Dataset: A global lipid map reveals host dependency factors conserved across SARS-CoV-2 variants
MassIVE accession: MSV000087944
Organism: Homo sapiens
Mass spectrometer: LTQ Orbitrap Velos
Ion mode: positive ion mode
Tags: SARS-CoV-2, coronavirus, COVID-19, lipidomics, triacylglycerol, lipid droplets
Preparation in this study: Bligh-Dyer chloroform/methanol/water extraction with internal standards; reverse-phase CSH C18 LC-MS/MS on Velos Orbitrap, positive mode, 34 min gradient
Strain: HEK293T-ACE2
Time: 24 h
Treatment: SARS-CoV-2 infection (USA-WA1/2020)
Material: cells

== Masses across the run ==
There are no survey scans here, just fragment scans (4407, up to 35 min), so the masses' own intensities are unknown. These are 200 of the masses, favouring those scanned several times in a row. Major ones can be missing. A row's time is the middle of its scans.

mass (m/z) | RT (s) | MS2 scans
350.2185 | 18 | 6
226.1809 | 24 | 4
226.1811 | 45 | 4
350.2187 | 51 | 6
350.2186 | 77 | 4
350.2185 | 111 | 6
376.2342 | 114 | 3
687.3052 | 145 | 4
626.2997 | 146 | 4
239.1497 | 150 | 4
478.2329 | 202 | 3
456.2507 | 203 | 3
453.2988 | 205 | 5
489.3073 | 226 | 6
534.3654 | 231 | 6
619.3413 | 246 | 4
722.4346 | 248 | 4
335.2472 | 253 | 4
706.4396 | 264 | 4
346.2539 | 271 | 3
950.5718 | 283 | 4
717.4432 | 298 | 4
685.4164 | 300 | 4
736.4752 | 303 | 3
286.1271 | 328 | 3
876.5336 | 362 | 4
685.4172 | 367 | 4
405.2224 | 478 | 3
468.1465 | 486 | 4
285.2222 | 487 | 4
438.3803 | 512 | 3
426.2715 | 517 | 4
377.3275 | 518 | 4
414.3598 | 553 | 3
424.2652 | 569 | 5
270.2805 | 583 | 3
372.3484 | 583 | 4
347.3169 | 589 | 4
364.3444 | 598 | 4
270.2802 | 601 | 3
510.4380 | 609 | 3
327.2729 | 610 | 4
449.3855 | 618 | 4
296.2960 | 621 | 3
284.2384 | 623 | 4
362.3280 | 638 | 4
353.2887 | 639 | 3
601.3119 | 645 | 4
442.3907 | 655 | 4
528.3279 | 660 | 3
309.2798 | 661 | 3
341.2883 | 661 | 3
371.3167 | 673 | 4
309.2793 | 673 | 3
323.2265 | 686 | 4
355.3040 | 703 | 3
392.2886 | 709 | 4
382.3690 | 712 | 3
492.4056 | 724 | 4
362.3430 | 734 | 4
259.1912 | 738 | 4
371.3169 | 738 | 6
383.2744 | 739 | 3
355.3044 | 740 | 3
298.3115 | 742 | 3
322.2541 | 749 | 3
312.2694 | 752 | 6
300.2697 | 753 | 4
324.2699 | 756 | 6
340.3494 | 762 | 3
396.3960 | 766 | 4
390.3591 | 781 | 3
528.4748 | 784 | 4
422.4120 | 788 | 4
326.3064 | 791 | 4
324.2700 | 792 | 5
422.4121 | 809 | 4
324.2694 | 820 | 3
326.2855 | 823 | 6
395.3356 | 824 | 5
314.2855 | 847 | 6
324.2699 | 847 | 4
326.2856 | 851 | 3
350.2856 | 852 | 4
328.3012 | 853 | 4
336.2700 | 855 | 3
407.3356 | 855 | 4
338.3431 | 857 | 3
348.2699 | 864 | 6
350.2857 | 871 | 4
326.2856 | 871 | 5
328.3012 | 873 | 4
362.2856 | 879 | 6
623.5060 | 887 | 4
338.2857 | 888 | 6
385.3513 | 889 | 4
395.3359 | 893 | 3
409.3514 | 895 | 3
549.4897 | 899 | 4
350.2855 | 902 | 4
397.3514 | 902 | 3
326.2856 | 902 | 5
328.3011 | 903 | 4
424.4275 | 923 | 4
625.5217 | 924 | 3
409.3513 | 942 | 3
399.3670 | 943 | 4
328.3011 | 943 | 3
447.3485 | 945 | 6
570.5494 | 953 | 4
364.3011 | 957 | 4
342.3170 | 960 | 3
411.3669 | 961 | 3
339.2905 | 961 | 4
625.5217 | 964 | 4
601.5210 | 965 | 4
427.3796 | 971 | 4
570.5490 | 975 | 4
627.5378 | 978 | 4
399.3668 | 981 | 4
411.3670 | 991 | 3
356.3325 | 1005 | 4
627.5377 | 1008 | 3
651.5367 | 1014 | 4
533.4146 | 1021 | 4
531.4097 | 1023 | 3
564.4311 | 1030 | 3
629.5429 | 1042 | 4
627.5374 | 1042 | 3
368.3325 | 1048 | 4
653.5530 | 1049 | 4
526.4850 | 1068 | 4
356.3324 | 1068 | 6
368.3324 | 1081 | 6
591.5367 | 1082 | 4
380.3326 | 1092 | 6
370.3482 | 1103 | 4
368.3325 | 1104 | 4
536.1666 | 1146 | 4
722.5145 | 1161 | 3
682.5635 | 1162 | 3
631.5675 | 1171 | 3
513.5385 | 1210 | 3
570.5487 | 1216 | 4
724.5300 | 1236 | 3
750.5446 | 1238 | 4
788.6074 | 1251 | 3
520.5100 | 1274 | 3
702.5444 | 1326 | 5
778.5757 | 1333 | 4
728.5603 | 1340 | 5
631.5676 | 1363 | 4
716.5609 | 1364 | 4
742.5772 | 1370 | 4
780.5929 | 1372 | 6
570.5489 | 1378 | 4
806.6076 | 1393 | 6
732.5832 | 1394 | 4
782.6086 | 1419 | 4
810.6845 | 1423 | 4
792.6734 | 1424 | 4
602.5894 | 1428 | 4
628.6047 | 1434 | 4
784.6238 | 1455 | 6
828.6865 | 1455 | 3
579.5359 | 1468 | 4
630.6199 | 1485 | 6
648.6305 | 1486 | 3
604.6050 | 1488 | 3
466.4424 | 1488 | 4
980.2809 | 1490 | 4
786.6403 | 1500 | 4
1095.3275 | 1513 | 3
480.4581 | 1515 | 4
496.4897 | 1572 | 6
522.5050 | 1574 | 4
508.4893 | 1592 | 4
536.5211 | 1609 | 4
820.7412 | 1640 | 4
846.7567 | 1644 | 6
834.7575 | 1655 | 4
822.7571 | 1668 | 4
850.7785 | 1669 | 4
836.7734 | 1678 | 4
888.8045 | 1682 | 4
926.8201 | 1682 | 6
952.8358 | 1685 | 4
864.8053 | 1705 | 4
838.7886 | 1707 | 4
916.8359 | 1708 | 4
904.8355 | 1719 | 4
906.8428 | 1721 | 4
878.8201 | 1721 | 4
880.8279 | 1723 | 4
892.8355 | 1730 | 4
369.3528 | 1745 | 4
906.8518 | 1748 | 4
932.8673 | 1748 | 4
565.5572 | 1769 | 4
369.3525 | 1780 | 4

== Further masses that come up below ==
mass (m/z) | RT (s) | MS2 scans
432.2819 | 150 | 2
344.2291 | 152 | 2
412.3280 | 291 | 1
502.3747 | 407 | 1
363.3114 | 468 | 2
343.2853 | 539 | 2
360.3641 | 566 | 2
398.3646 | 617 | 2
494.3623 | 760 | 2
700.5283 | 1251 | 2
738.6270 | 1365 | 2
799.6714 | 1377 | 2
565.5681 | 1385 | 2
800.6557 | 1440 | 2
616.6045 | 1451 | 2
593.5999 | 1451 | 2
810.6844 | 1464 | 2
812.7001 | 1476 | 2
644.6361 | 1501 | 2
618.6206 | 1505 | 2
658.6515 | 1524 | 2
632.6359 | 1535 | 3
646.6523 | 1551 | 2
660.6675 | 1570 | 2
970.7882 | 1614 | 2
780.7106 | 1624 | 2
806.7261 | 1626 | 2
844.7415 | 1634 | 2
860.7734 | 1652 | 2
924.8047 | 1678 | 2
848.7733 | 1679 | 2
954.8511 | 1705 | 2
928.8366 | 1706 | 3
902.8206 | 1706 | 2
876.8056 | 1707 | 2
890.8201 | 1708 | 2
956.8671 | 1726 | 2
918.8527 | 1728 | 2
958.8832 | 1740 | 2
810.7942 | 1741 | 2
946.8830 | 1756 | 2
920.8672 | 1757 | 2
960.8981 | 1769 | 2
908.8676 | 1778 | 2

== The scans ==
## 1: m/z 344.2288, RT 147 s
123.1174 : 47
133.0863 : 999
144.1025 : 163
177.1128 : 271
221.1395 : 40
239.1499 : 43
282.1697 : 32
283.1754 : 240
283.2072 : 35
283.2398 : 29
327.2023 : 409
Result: C14H30O8, seen as [M+NH4]+; assigned to heptaethylene glycol, OCCOCCOCCOCCOCCOCCOCCO. (p = 0.97). Class: Organooxygen compounds.
Annotated peaks:
123.1174 C9H15+
133.0863 C6H13O3+ (piece *CCOCCOCCO)
177.1128 C8H17O4+ (piece *CCOCCOCCOCCO)
239.1499 C10H23O6+ (piece *OCCOCCOCCOCCOCCO)
283.1754 C12H27O7+ (piece *OCCOCCOCCOCCOCCOCCO)
327.2023 C14H31O8+ (loss of NH3)
Chance of each structure for C14H30O8 [M+NH4]+:
heptaethylene glycol, OCCOCCOCCOCCOCCOCCOCCO (0.97)
something else (0.03)

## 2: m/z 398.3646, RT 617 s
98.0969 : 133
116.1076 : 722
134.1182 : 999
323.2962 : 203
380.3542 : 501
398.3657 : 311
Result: Tentatively the lipid FA 18:1 amide of diisopropanolamine (C24H47NO3, [M+H]+). (p = 0.62).
Annotated peaks:
98.0969 C6H12N+
116.1076 C6H14NO+
134.1182 C6H16NO2+
323.2962 C21H39O2+ (loss of C3H9NO)
380.3542 C24H46NO2+ (loss of H2O)
398.3657 precursor

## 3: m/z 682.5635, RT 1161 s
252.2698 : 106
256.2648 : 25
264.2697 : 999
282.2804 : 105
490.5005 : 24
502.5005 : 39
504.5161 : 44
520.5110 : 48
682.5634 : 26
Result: Likely the lipid HexCer 34:1;O2 (C40H77NO8, [M+H-H2O]+). (p = 0.81).
Annotated peaks:
252.2698 C17H34N+
264.2697 C18H34N+
282.2804 C18H36NO+
504.5161 C34H66NO+
520.5110 C34H66NO2+
682.5634 precursor

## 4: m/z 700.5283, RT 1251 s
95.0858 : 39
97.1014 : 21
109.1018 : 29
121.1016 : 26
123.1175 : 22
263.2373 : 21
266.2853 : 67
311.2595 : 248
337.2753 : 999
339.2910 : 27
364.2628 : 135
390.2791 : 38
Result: Lipid PE O-34:3 (C39H74NO7P, [M+H]+), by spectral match. (ether phosphatidylethanolamine).
Annotated peaks:
95.0858 C7H11+
97.1014 C7H13+
109.1018 C8H13+
121.1016 C9H13+
123.1175 C9H15+
263.2373 C18H31O+
266.2853 C18H36N+
311.2595 C19H35O3+
337.2753 C21H37O3+
339.2910 C21H39O3+
364.2628 C18H39NO4P+

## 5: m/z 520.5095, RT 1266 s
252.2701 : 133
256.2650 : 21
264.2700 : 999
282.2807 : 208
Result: Fragments are those of a ceramide. Mass fits Cer 18:1;O2/16:0, C34H67NO3, as [M+H-H2O]+.
Annotated peaks:
252.2701 C17H34N+
264.2700 C18H34N+
282.2807 C18H36NO+

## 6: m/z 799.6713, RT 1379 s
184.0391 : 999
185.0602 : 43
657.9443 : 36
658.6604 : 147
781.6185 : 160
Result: [M+H]+ of PE-Cer 44:2;O2, C46H91N2O6P. A better scan would help confirm this. (p = 0.91).
Annotated peaks:
184.0391 C11H6NO2+
185.0602 C12H9O2+

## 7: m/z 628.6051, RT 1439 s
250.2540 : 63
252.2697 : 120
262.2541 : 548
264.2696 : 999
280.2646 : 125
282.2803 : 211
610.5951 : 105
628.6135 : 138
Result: Fragments are those of a ceramide. Mass fits Cer 42:3;O2, C42H79NO3, as [M+H-H2O]+.
Annotated peaks:
250.2540 C17H32N+
252.2697 C17H34N+
262.2541 C18H32N+
264.2696 C18H34N+
280.2646 C18H34NO+
282.2803 C18H36NO+
610.5951 C42H76NO+ (loss of H2O)

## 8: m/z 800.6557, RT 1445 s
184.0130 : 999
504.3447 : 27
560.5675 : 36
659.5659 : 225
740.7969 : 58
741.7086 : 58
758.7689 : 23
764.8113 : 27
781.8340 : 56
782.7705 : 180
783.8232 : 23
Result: Likely the lipid PC O-38:2 (C46H90NO7P, [M+H]+). A better scan would help confirm this. (p = 0.76)

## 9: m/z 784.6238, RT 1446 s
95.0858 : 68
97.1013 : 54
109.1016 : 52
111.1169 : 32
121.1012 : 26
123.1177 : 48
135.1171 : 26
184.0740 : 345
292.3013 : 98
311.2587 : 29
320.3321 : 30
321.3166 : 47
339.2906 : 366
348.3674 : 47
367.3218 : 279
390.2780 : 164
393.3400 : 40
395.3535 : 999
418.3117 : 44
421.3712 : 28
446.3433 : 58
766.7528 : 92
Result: [M+H]+ of PE O-40:3, C45H86NO7P. (p = 0.97).
Annotated peaks:
95.0858 C7H11+
97.1013 C7H13+
109.1016 C8H13+
123.1177 C9H15+
184.0740 C5H15NO4P+
292.3013 C20H38N+
321.3166 C22H41O+
339.2906 C21H39O3+
367.3218 C23H43O3+
390.2780 C20H41NO4P+
395.3535 C25H47O3+
418.3117 C29H40NO+

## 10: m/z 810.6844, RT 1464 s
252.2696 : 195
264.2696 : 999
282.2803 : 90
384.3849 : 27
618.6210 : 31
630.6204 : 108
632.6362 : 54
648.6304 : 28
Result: hexosylceramide; HexCer 18:1;O2/24:1; C48H91NO8; [M+H]+.
Annotated peaks:
252.2696 C17H34N+
264.2696 C18H34N+
282.2803 C18H36NO+
630.6204 C42H80NO2+
632.6362 C42H82NO2+

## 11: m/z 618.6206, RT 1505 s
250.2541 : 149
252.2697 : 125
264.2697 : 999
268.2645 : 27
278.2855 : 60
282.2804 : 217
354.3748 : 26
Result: Level 3: Cer 18:1;O2/23:0 | C41H81NO3 | [M+H-H2O]+.
Annotated peaks:
250.2541 C17H32N+
252.2697 C17H34N+
264.2697 C18H34N+
278.2855 C19H36N+
282.2804 C18H36NO+

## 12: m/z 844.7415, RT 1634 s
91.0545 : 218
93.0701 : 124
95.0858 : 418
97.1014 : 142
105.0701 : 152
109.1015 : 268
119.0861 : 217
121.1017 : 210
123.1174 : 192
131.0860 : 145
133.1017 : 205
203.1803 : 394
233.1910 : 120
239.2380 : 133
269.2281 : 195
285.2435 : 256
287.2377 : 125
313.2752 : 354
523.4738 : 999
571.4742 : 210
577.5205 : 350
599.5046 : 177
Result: [M+NH4]+ of TG 50:4, C53H94O6 (rule-based lipid annotation). Sum composition; the individual chains are not resolved.
Annotated peaks:
91.0545 C7H7+
93.0701 C7H9+
95.0858 C7H11+
97.1014 C7H13+
105.0701 C8H9+
109.1015 C8H13+
119.0861 C9H11+
121.1017 C9H13+
123.1174 C9H15+
131.0860 C10H11+
133.1017 C10H13+
203.1803 C15H23+
233.1910 C16H25O+
239.2380 C16H31O+
269.2281 C20H29+
285.2435 C17H33O3+
287.2377 C20H31O+
313.2752 C19H37O3+
523.4738 C33H63O4+
571.4742 C37H63O4+
577.5205 C37H69O4+
599.5046 C39H67O4+

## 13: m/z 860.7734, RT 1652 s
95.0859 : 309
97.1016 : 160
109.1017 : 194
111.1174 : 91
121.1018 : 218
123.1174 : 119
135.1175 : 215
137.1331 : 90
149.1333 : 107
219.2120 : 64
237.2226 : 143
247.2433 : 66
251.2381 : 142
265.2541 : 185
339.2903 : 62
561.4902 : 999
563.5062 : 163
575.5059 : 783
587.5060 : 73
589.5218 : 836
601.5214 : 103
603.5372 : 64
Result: [M+NH4]+ of TG 51:3, C54H98O6 (rule-based lipid annotation). Sum composition; the individual chains are not resolved.
Annotated peaks:
95.0859 C7H11+
97.1016 C7H13+
109.1017 C8H13+
111.1174 C8H15+
121.1018 C9H13+
123.1174 C9H15+
135.1175 C10H15+
137.1331 C10H17+
149.1333 C11H17+
219.2120 C16H27+
237.2226 C16H29O+
247.2433 C18H31+
251.2381 C17H31O+
265.2541 C18H33O+
339.2903 C21H39O3+
561.4902 C36H65O4+
563.5062 C36H67O4+
575.5059 C37H67O4+
587.5060 C38H67O4+
589.5218 C38H69O4+
601.5214 C39H69O4+
603.5372 C39H71O4+

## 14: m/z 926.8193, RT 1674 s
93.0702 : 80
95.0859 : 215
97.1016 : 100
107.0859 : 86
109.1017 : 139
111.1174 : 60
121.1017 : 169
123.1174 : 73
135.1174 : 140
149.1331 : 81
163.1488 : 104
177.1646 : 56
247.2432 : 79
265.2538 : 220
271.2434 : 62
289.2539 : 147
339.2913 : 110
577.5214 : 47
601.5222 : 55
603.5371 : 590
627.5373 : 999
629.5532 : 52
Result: triacylglycerol; TG 56:5; C59H104O6; [M+NH4]+.
Annotated peaks:
93.0702 C7H9+
95.0859 C7H11+
97.1016 C7H13+
107.0859 C8H11+
109.1017 C8H13+
111.1174 C8H15+
121.1017 C9H13+
123.1174 C9H15+
135.1174 C10H15+
149.1331 C11H17+
163.1488 C12H19+
177.1646 C13H21+
247.2432 C18H31+
265.2538 C18H33O+
271.2434 C20H31+
289.2539 C20H33O+
339.2913 C21H39O3+
577.5214 C37H69O4+
601.5222 C39H69O4+
603.5371 C39H71O4+
627.5373 C41H71O4+
629.5532 C41H73O4+

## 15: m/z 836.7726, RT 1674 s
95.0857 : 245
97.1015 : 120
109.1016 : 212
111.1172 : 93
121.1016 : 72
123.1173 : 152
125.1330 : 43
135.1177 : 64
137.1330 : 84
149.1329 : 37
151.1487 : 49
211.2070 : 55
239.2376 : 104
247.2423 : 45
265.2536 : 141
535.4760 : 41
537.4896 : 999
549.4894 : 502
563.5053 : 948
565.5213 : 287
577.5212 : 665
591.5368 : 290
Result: triacylglycerol; TG 49:1; C52H98O6; [M+NH4]+.
Annotated peaks:
95.0857 C7H11+
97.1015 C7H13+
109.1016 C8H13+
111.1172 C8H15+
121.1016 C9H13+
123.1173 C9H15+
125.1330 C9H17+
135.1177 C10H15+
137.1330 C10H17+
151.1487 C11H19+
211.2070 C14H27O+
239.2376 C16H31O+
247.2423 C18H31+
265.2536 C18H33O+
535.4760 C34H63O4+
537.4896 C34H65O4+
549.4894 C35H65O4+
563.5053 C36H67O4+
565.5213 C36H69O4+
577.5212 C37H69O4+
591.5368 C38H71O4+

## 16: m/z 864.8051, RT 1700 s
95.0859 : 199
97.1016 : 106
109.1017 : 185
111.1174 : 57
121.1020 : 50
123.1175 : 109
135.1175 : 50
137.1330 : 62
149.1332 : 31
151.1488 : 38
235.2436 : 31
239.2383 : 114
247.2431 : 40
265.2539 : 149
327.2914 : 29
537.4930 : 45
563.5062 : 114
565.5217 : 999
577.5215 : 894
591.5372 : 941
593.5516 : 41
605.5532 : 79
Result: triacylglycerol; TG 51:1; C54H102O6; [M+NH4]+.
Annotated peaks:
95.0859 C7H11+
97.1016 C7H13+
109.1017 C8H13+
111.1174 C8H15+
121.1020 C9H13+
123.1175 C9H15+
135.1175 C10H15+
137.1330 C10H17+
239.2383 C16H31O+
265.2539 C18H33O+
563.5062 C36H67O4+
565.5217 C36H69O4+
577.5215 C37H69O4+
591.5372 C38H71O4+
593.5516 C38H73O4+
605.5532 C39H73O4+

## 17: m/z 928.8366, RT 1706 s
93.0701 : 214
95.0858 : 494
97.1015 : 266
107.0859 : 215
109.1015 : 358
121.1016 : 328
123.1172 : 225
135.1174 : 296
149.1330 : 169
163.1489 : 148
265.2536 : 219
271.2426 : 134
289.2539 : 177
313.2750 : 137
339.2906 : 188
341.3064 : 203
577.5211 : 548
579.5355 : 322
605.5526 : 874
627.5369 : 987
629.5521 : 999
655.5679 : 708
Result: [M+NH4]+ of TG 56:4, C59H106O6 (rule-based lipid annotation).
Annotated peaks:
93.0701 C7H9+
95.0858 C7H11+
97.1015 C7H13+
107.0859 C8H11+
109.1015 C8H13+
121.1016 C9H13+
123.1172 C9H15+
135.1174 C10H15+
149.1330 C11H17+
163.1489 C12H19+
265.2536 C18H33O+
271.2426 C20H31+
289.2539 C20H33O+
313.2750 C19H37O3+
339.2906 C21H39O3+
341.3064 C21H41O3+
577.5211 C37H69O4+
579.5355 C37H71O4+
605.5526 C39H73O4+
627.5369 C41H71O4+
629.5521 C41H73O4+
655.5679 C43H75O4+

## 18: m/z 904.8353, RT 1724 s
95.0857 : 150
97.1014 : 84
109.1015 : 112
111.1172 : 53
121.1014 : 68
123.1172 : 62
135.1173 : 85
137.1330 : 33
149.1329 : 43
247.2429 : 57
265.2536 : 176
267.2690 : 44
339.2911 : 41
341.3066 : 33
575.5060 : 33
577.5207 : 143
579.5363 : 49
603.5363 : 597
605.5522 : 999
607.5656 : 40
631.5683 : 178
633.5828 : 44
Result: triacylglycerol; TG 54:2; C57H106O6; [M+NH4]+.
Annotated peaks:
95.0857 C7H11+
97.1014 C7H13+
109.1015 C8H13+
111.1172 C8H15+
121.1014 C9H13+
123.1172 C9H15+
135.1173 C10H15+
149.1329 C11H17+
247.2429 C18H31+
265.2536 C18H33O+
267.2690 C18H35O+
339.2911 C21H39O3+
577.5207 C37H69O4+
579.5363 C37H71O4+
603.5363 C39H71O4+
605.5522 C39H73O4+
631.5683 C41H75O4+
633.5828 C41H77O4+

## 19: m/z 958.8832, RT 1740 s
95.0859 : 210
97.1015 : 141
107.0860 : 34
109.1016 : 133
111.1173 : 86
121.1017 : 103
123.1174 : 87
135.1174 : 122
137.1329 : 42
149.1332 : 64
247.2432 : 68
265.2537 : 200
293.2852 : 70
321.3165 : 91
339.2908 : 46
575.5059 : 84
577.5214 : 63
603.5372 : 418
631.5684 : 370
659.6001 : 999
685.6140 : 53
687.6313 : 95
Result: Level 3: TG 58:3 | C61H112O6 | [M+NH4]+.
Annotated peaks:
95.0859 C7H11+
97.1015 C7H13+
109.1016 C8H13+
111.1173 C8H15+
121.1017 C9H13+
123.1174 C9H15+
135.1174 C10H15+
137.1329 C10H17+
149.1332 C11H17+
247.2432 C18H31+
265.2537 C18H33O+
293.2852 C20H37O+
321.3165 C22H41O+
339.2908 C21H39O3+
575.5059 C37H67O4+
577.5214 C37H69O4+
603.5372 C39H71O4+
631.5684 C41H75O4+
659.6001 C43H79O4+
685.6140 C45H81O4+
687.6313 C45H83O4+

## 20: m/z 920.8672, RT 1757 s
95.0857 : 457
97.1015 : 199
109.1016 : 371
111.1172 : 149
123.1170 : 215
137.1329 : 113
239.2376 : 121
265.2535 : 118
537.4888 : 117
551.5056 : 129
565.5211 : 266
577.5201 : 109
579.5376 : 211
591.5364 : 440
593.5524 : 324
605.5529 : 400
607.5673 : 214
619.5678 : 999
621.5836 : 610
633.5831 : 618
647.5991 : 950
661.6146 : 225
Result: triacylglycerol; TG 55:1; C58H110O6; [M+NH4]+.
Annotated peaks:
95.0857 C7H11+
97.1015 C7H13+
109.1016 C8H13+
111.1172 C8H15+
123.1170 C9H15+
137.1329 C10H17+
239.2376 C16H31O+
265.2535 C18H33O+
537.4888 C34H65O4+
551.5056 C35H67O4+
565.5211 C36H69O4+
577.5201 C37H69O4+
579.5376 C37H71O4+
591.5364 C38H71O4+
593.5524 C38H73O4+
605.5529 C39H73O4+
607.5673 C39H75O4+
619.5678 C40H75O4+
621.5836 C40H77O4+
633.5831 C41H77O4+
647.5991 C42H79O4+
661.6146 C43H81O4+

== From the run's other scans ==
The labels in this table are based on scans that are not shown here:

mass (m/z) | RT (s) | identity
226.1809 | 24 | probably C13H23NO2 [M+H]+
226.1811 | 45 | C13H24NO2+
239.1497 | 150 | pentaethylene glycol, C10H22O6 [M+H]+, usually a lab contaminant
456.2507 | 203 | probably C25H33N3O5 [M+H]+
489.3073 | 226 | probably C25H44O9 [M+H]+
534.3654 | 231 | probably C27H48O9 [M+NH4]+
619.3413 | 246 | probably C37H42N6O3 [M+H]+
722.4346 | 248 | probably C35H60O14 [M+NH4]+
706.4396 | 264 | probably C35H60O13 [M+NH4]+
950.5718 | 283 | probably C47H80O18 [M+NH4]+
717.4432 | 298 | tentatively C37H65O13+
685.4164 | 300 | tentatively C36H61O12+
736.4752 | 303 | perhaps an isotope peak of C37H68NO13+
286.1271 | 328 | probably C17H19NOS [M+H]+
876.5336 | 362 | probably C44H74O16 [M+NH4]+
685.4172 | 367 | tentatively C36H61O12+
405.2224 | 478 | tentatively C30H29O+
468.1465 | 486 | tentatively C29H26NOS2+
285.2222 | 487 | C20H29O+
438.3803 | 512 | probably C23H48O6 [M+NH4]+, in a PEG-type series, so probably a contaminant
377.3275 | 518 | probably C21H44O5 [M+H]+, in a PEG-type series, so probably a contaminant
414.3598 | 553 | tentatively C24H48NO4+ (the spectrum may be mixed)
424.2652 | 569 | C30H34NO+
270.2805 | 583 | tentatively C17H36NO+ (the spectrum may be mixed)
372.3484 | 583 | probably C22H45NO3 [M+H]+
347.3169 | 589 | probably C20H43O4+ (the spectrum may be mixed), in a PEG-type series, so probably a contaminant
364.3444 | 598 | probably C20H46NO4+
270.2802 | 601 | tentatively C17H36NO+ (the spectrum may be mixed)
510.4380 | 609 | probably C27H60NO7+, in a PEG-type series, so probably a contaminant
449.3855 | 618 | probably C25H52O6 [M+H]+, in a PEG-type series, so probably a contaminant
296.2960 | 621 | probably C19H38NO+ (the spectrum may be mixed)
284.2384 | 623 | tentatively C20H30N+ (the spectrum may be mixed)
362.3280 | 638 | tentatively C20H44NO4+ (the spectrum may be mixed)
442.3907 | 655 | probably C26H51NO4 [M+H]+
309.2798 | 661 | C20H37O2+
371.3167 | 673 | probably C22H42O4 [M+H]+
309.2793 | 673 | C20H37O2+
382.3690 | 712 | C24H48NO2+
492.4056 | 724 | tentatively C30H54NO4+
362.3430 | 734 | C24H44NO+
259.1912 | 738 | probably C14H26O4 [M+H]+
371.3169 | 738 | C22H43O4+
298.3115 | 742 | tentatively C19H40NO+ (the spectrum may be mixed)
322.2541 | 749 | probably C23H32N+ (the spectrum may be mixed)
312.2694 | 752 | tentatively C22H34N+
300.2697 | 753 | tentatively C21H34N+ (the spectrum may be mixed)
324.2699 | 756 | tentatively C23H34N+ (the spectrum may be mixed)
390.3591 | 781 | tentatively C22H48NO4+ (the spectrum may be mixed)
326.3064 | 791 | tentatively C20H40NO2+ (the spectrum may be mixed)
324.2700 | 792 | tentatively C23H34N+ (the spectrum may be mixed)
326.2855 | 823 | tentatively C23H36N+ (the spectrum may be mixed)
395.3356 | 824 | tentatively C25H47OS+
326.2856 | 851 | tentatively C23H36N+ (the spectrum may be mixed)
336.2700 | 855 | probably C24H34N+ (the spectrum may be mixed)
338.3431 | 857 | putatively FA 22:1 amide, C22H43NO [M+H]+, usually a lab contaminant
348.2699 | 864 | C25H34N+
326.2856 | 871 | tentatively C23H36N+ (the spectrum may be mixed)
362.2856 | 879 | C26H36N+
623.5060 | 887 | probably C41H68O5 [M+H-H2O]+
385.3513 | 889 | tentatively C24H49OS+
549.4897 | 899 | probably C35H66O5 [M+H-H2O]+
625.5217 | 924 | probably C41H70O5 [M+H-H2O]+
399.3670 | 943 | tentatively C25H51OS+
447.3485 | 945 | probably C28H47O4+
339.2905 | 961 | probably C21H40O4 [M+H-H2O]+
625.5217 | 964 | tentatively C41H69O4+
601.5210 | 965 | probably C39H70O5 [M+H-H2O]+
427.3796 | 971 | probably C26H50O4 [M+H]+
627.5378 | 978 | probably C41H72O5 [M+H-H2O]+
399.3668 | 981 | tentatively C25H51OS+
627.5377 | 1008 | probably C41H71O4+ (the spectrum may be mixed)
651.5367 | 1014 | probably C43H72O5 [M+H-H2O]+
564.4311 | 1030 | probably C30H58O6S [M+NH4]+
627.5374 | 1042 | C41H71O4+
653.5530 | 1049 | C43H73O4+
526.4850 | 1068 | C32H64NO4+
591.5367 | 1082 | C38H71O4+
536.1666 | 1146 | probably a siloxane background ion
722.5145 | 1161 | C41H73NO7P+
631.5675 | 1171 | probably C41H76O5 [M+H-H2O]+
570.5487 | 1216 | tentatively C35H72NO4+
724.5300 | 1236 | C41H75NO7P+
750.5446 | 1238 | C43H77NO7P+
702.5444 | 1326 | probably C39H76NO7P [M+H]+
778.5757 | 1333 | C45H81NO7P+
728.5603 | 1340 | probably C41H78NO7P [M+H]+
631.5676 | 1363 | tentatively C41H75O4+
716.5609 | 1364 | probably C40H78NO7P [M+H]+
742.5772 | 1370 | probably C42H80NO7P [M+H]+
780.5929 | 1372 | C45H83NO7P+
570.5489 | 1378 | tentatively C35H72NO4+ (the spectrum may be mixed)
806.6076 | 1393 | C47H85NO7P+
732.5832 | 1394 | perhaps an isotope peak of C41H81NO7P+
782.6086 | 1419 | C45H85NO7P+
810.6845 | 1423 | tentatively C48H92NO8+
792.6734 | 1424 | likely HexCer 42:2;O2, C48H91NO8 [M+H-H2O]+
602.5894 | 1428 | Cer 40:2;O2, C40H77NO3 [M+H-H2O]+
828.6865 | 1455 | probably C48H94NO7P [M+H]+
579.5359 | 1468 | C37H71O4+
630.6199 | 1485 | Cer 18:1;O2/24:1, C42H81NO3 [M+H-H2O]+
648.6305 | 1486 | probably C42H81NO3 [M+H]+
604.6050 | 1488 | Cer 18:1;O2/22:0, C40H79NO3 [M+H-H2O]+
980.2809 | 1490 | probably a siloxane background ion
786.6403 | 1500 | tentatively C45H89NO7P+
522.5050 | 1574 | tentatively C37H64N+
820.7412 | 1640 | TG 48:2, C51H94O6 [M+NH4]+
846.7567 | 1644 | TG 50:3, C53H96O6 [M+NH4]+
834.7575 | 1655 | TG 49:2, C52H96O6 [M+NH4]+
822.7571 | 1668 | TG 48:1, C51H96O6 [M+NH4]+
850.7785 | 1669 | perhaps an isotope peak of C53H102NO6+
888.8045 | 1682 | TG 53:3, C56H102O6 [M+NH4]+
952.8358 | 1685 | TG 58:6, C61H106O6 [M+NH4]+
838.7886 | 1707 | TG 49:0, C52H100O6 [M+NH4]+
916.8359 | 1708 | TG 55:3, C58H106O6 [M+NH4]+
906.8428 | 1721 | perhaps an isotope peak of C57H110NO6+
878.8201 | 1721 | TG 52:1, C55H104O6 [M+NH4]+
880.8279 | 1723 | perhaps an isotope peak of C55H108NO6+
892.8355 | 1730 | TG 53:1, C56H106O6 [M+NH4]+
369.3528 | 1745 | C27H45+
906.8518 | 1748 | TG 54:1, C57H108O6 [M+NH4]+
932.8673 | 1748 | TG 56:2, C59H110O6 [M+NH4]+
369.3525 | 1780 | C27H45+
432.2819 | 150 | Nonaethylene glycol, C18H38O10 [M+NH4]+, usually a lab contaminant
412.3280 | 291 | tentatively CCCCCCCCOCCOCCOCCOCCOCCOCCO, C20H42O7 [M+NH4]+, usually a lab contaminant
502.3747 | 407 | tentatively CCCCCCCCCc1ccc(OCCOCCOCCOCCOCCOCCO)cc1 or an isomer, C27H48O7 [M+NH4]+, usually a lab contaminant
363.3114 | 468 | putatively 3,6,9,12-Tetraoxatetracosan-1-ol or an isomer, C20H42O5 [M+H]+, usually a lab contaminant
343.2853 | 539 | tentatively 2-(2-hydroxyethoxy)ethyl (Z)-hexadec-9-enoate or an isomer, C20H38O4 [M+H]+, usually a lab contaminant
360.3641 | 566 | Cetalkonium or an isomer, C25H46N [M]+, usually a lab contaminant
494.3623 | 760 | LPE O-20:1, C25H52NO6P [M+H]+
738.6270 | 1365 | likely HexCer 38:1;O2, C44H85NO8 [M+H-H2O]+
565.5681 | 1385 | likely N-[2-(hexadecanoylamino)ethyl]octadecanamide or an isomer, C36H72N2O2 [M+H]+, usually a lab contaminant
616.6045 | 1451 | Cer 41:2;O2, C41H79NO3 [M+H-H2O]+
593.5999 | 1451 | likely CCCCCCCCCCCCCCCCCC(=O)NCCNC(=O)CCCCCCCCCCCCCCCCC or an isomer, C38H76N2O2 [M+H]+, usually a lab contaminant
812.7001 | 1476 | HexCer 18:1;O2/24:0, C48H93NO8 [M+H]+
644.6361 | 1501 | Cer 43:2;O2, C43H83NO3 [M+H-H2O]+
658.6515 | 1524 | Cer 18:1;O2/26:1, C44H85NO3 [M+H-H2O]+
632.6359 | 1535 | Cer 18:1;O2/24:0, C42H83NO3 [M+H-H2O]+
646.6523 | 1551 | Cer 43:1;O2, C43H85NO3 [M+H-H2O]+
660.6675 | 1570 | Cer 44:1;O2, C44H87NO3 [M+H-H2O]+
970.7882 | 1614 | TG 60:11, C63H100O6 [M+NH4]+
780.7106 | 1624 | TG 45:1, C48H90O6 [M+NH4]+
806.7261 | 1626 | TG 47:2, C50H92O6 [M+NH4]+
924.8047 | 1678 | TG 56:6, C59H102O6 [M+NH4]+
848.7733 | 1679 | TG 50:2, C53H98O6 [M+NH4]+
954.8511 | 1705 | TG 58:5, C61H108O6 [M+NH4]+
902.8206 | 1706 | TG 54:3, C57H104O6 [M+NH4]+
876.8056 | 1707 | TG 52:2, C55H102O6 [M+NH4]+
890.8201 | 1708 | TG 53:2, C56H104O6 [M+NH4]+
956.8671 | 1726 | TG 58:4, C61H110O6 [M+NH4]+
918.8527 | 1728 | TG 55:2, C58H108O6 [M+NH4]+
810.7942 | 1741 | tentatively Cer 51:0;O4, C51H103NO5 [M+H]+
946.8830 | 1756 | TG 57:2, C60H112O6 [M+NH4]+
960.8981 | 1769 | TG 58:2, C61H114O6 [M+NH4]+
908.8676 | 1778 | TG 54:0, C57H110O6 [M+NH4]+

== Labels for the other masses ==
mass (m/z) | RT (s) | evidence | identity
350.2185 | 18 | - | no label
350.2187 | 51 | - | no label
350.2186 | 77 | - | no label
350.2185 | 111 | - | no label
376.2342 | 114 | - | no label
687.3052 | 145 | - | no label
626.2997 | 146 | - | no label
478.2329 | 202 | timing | probably [M+Na]+ of the molecule that gives 456.2507 (C25H33N3O5)
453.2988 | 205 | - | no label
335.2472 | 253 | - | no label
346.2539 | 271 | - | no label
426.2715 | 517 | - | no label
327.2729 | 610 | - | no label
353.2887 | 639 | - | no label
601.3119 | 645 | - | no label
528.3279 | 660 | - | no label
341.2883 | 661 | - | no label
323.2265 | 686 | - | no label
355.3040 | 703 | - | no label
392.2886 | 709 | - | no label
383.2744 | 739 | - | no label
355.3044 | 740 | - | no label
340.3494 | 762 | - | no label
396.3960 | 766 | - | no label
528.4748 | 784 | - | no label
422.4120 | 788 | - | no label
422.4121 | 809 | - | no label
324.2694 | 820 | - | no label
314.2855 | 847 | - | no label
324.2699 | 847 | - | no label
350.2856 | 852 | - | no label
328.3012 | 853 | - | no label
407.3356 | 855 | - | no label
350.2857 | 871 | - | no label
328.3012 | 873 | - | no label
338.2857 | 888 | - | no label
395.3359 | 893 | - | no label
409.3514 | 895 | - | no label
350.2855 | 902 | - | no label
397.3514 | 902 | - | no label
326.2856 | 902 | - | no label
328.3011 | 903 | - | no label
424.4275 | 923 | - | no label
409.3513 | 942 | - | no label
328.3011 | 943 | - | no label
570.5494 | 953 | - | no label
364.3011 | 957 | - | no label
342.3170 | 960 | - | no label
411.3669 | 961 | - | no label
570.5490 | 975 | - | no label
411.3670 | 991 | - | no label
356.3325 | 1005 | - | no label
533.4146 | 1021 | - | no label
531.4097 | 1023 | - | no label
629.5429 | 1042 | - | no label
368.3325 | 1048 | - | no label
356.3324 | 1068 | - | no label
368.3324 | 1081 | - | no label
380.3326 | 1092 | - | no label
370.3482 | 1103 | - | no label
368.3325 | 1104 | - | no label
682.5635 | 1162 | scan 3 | likely HexCer 34:1;O2, C40H77NO8 [M+H-H2O]+
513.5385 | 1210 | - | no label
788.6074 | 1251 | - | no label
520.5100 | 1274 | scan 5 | Cer 18:1;O2/16:0, C34H67NO3 [M+H-H2O]+
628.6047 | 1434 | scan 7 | Cer 42:3;O2, C42H79NO3 [M+H-H2O]+
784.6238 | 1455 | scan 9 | PE O-40:3, C45H86NO7P [M+H]+
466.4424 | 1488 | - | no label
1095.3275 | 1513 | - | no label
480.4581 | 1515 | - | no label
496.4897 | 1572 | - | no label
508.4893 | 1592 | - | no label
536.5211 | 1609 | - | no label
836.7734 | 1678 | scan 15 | TG 49:1, C52H98O6 [M+NH4]+
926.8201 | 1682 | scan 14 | TG 56:5, C59H104O6 [M+NH4]+
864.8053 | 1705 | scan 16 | TG 51:1, C54H102O6 [M+NH4]+
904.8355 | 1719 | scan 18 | TG 54:2, C57H106O6 [M+NH4]+
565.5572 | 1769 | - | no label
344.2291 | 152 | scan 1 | heptaethylene glycol, C14H30O8 [M+NH4]+, usually a lab contaminant
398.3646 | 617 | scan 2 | tentatively FA 18:1 amide of diisopropanolamine, C24H47NO3 [M+H]+, usually a lab contaminant
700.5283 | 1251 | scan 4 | putatively PE O-34:3, C39H74NO7P [M+H]+
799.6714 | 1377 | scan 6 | likely PE-Cer 44:2;O2, C46H91N2O6P [M+H]+
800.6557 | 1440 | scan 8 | likely PC O-38:2, C46H90NO7P [M+H]+
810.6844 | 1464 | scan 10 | HexCer 18:1;O2/24:1, C48H91NO8 [M+H]+
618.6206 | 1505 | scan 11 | Cer 18:1;O2/23:0, C41H81NO3 [M+H-H2O]+
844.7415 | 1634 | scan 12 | TG 50:4, C53H94O6 [M+NH4]+
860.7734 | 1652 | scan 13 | TG 51:3, C54H98O6 [M+NH4]+
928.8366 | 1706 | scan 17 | TG 56:4, C59H106O6 [M+NH4]+
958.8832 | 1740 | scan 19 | TG 58:3, C61H112O6 [M+NH4]+
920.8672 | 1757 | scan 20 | TG 55:1, C58H110O6 [M+NH4]+

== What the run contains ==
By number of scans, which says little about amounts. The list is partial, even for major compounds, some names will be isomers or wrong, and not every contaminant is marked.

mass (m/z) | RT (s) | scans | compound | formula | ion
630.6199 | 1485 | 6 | Cer 18:1;O2/24:1 | C42H81NO3 | [M+H-H2O]+
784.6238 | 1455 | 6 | PE O-40:3 | C45H86NO7P | [M+H]+
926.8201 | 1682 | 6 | TG 56:5 | C59H104O6 | [M+NH4]+
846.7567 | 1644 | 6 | TG 50:3 | C53H96O6 | [M+NH4]+
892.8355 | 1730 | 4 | TG 53:1 | C56H106O6 | [M+NH4]+
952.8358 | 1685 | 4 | TG 58:6 | C61H106O6 | [M+NH4]+
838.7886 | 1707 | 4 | TG 49:0 | C52H100O6 | [M+NH4]+
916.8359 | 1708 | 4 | TG 55:3 | C58H106O6 | [M+NH4]+
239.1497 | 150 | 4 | pentaethylene glycol, usually a lab contaminant | C10H22O6 | [M+H]+
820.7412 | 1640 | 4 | TG 48:2 | C51H94O6 | [M+NH4]+
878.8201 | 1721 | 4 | TG 52:1 | C55H104O6 | [M+NH4]+
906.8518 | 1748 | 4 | TG 54:1 | C57H108O6 | [M+NH4]+
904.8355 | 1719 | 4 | TG 54:2 | C57H106O6 | [M+NH4]+
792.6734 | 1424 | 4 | likely HexCer 42:2;O2 | C48H91NO8 | [M+H-H2O]+
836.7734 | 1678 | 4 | TG 49:1 | C52H98O6 | [M+NH4]+
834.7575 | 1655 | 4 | TG 49:2 | C52H96O6 | [M+NH4]+
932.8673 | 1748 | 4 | TG 56:2 | C59H110O6 | [M+NH4]+
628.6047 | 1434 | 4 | Cer 42:3;O2 | C42H79NO3 | [M+H-H2O]+
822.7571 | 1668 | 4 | TG 48:1 | C51H96O6 | [M+NH4]+
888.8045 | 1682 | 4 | TG 53:3 | C56H102O6 | [M+NH4]+
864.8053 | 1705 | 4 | TG 51:1 | C54H102O6 | [M+NH4]+
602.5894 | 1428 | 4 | Cer 40:2;O2 | C40H77NO3 | [M+H-H2O]+
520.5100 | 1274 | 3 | Cer 18:1;O2/16:0 | C34H67NO3 | [M+H-H2O]+
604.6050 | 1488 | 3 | Cer 18:1;O2/22:0 | C40H79NO3 | [M+H-H2O]+
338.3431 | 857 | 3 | putatively FA 22:1 amide, usually a lab contaminant | C22H43NO | [M+H]+
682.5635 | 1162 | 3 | likely HexCer 34:1;O2 | C40H77NO8 | [M+H-H2O]+
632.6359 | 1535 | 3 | Cer 18:1;O2/24:0 | C42H83NO3 | [M+H-H2O]+
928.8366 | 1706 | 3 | TG 56:4 | C59H106O6 | [M+NH4]+
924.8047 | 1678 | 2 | TG 56:6 | C59H102O6 | [M+NH4]+
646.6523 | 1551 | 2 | Cer 43:1;O2 | C43H85NO3 | [M+H-H2O]+
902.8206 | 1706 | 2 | TG 54:3 | C57H104O6 | [M+NH4]+
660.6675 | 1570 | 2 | Cer 44:1;O2 | C44H87NO3 | [M+H-H2O]+
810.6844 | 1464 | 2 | HexCer 18:1;O2/24:1 | C48H91NO8 | [M+H]+
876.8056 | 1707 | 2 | TG 52:2 | C55H102O6 | [M+NH4]+
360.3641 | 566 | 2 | Cetalkonium or an isomer, usually a lab contaminant | C25H46N | [M]+
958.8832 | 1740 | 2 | TG 58:3 | C61H112O6 | [M+NH4]+
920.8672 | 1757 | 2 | TG 55:1 | C58H110O6 | [M+NH4]+
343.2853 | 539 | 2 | tentatively 2-(2-hydroxyethoxy)ethyl (Z)-hexadec-9-enoate or an isomer, usually a lab contaminant | C20H38O4 | [M+H]+
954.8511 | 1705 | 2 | TG 58:5 | C61H108O6 | [M+NH4]+
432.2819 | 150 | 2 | Nonaethylene glycol, usually a lab contaminant | C18H38O10 | [M+NH4]+
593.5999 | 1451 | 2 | likely CCCCCCCCCCCCCCCCCC(=O)NCCNC(=O)CCCCCCCCCCCCCCCCC or an isomer, usually a lab contaminant | C38H76N2O2 | [M+H]+
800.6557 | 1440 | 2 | likely PC O-38:2 | C46H90NO7P | [M+H]+
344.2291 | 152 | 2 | heptaethylene glycol, usually a lab contaminant | C14H30O8 | [M+NH4]+
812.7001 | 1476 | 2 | HexCer 18:1;O2/24:0 | C48H93NO8 | [M+H]+
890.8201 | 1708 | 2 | TG 53:2 | C56H104O6 | [M+NH4]+
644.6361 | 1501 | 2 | Cer 43:2;O2 | C43H83NO3 | [M+H-H2O]+
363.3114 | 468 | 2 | putatively 3,6,9,12-Tetraoxatetracosan-1-ol or an isomer, usually a lab contaminant | C20H42O5 | [M+H]+
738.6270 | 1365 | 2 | likely HexCer 38:1;O2 | C44H85NO8 | [M+H-H2O]+
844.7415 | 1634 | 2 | TG 50:4 | C53H94O6 | [M+NH4]+
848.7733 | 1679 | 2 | TG 50:2 | C53H98O6 | [M+NH4]+
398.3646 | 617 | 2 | tentatively FA 18:1 amide of diisopropanolamine, usually a lab contaminant | C24H47NO3 | [M+H]+
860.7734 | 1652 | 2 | TG 51:3 | C54H98O6 | [M+NH4]+
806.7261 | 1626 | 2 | TG 47:2 | C50H92O6 | [M+NH4]+
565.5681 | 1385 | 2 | likely N-[2-(hexadecanoylamino)ethyl]octadecanamide or an isomer, usually a lab contaminant | C36H72N2O2 | [M+H]+
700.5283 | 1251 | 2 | putatively PE O-34:3 | C39H74NO7P | [M+H]+
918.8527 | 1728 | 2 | TG 55:2 | C58H108O6 | [M+NH4]+
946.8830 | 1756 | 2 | TG 57:2 | C60H112O6 | [M+NH4]+
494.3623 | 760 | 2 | LPE O-20:1 | C25H52NO6P | [M+H]+
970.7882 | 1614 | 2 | TG 60:11 | C63H100O6 | [M+NH4]+
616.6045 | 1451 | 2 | Cer 41:2;O2 | C41H79NO3 | [M+H-H2O]+
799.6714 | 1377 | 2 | likely PE-Cer 44:2;O2 | C46H91N2O6P | [M+H]+
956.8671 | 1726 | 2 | TG 58:4 | C61H110O6 | [M+NH4]+
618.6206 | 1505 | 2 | Cer 18:1;O2/23:0 | C41H81NO3 | [M+H-H2O]+
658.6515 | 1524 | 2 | Cer 18:1;O2/26:1 | C44H85NO3 | [M+H-H2O]+
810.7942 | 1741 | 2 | tentatively Cer 51:0;O4 | C51H103NO5 | [M+H]+
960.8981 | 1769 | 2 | TG 58:2 | C61H114O6 | [M+NH4]+
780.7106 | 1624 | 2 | TG 45:1 | C48H90O6 | [M+NH4]+
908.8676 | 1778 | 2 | TG 54:0 | C57H110O6 | [M+NH4]+
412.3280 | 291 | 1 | tentatively CCCCCCCCOCCOCCOCCOCCOCCOCCO, usually a lab contaminant | C20H42O7 | [M+NH4]+
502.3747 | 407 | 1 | tentatively CCCCCCCCCc1ccc(OCCOCCOCCOCCOCCOCCO)cc1 or an isomer, usually a lab contaminant | C27H48O7 | [M+NH4]+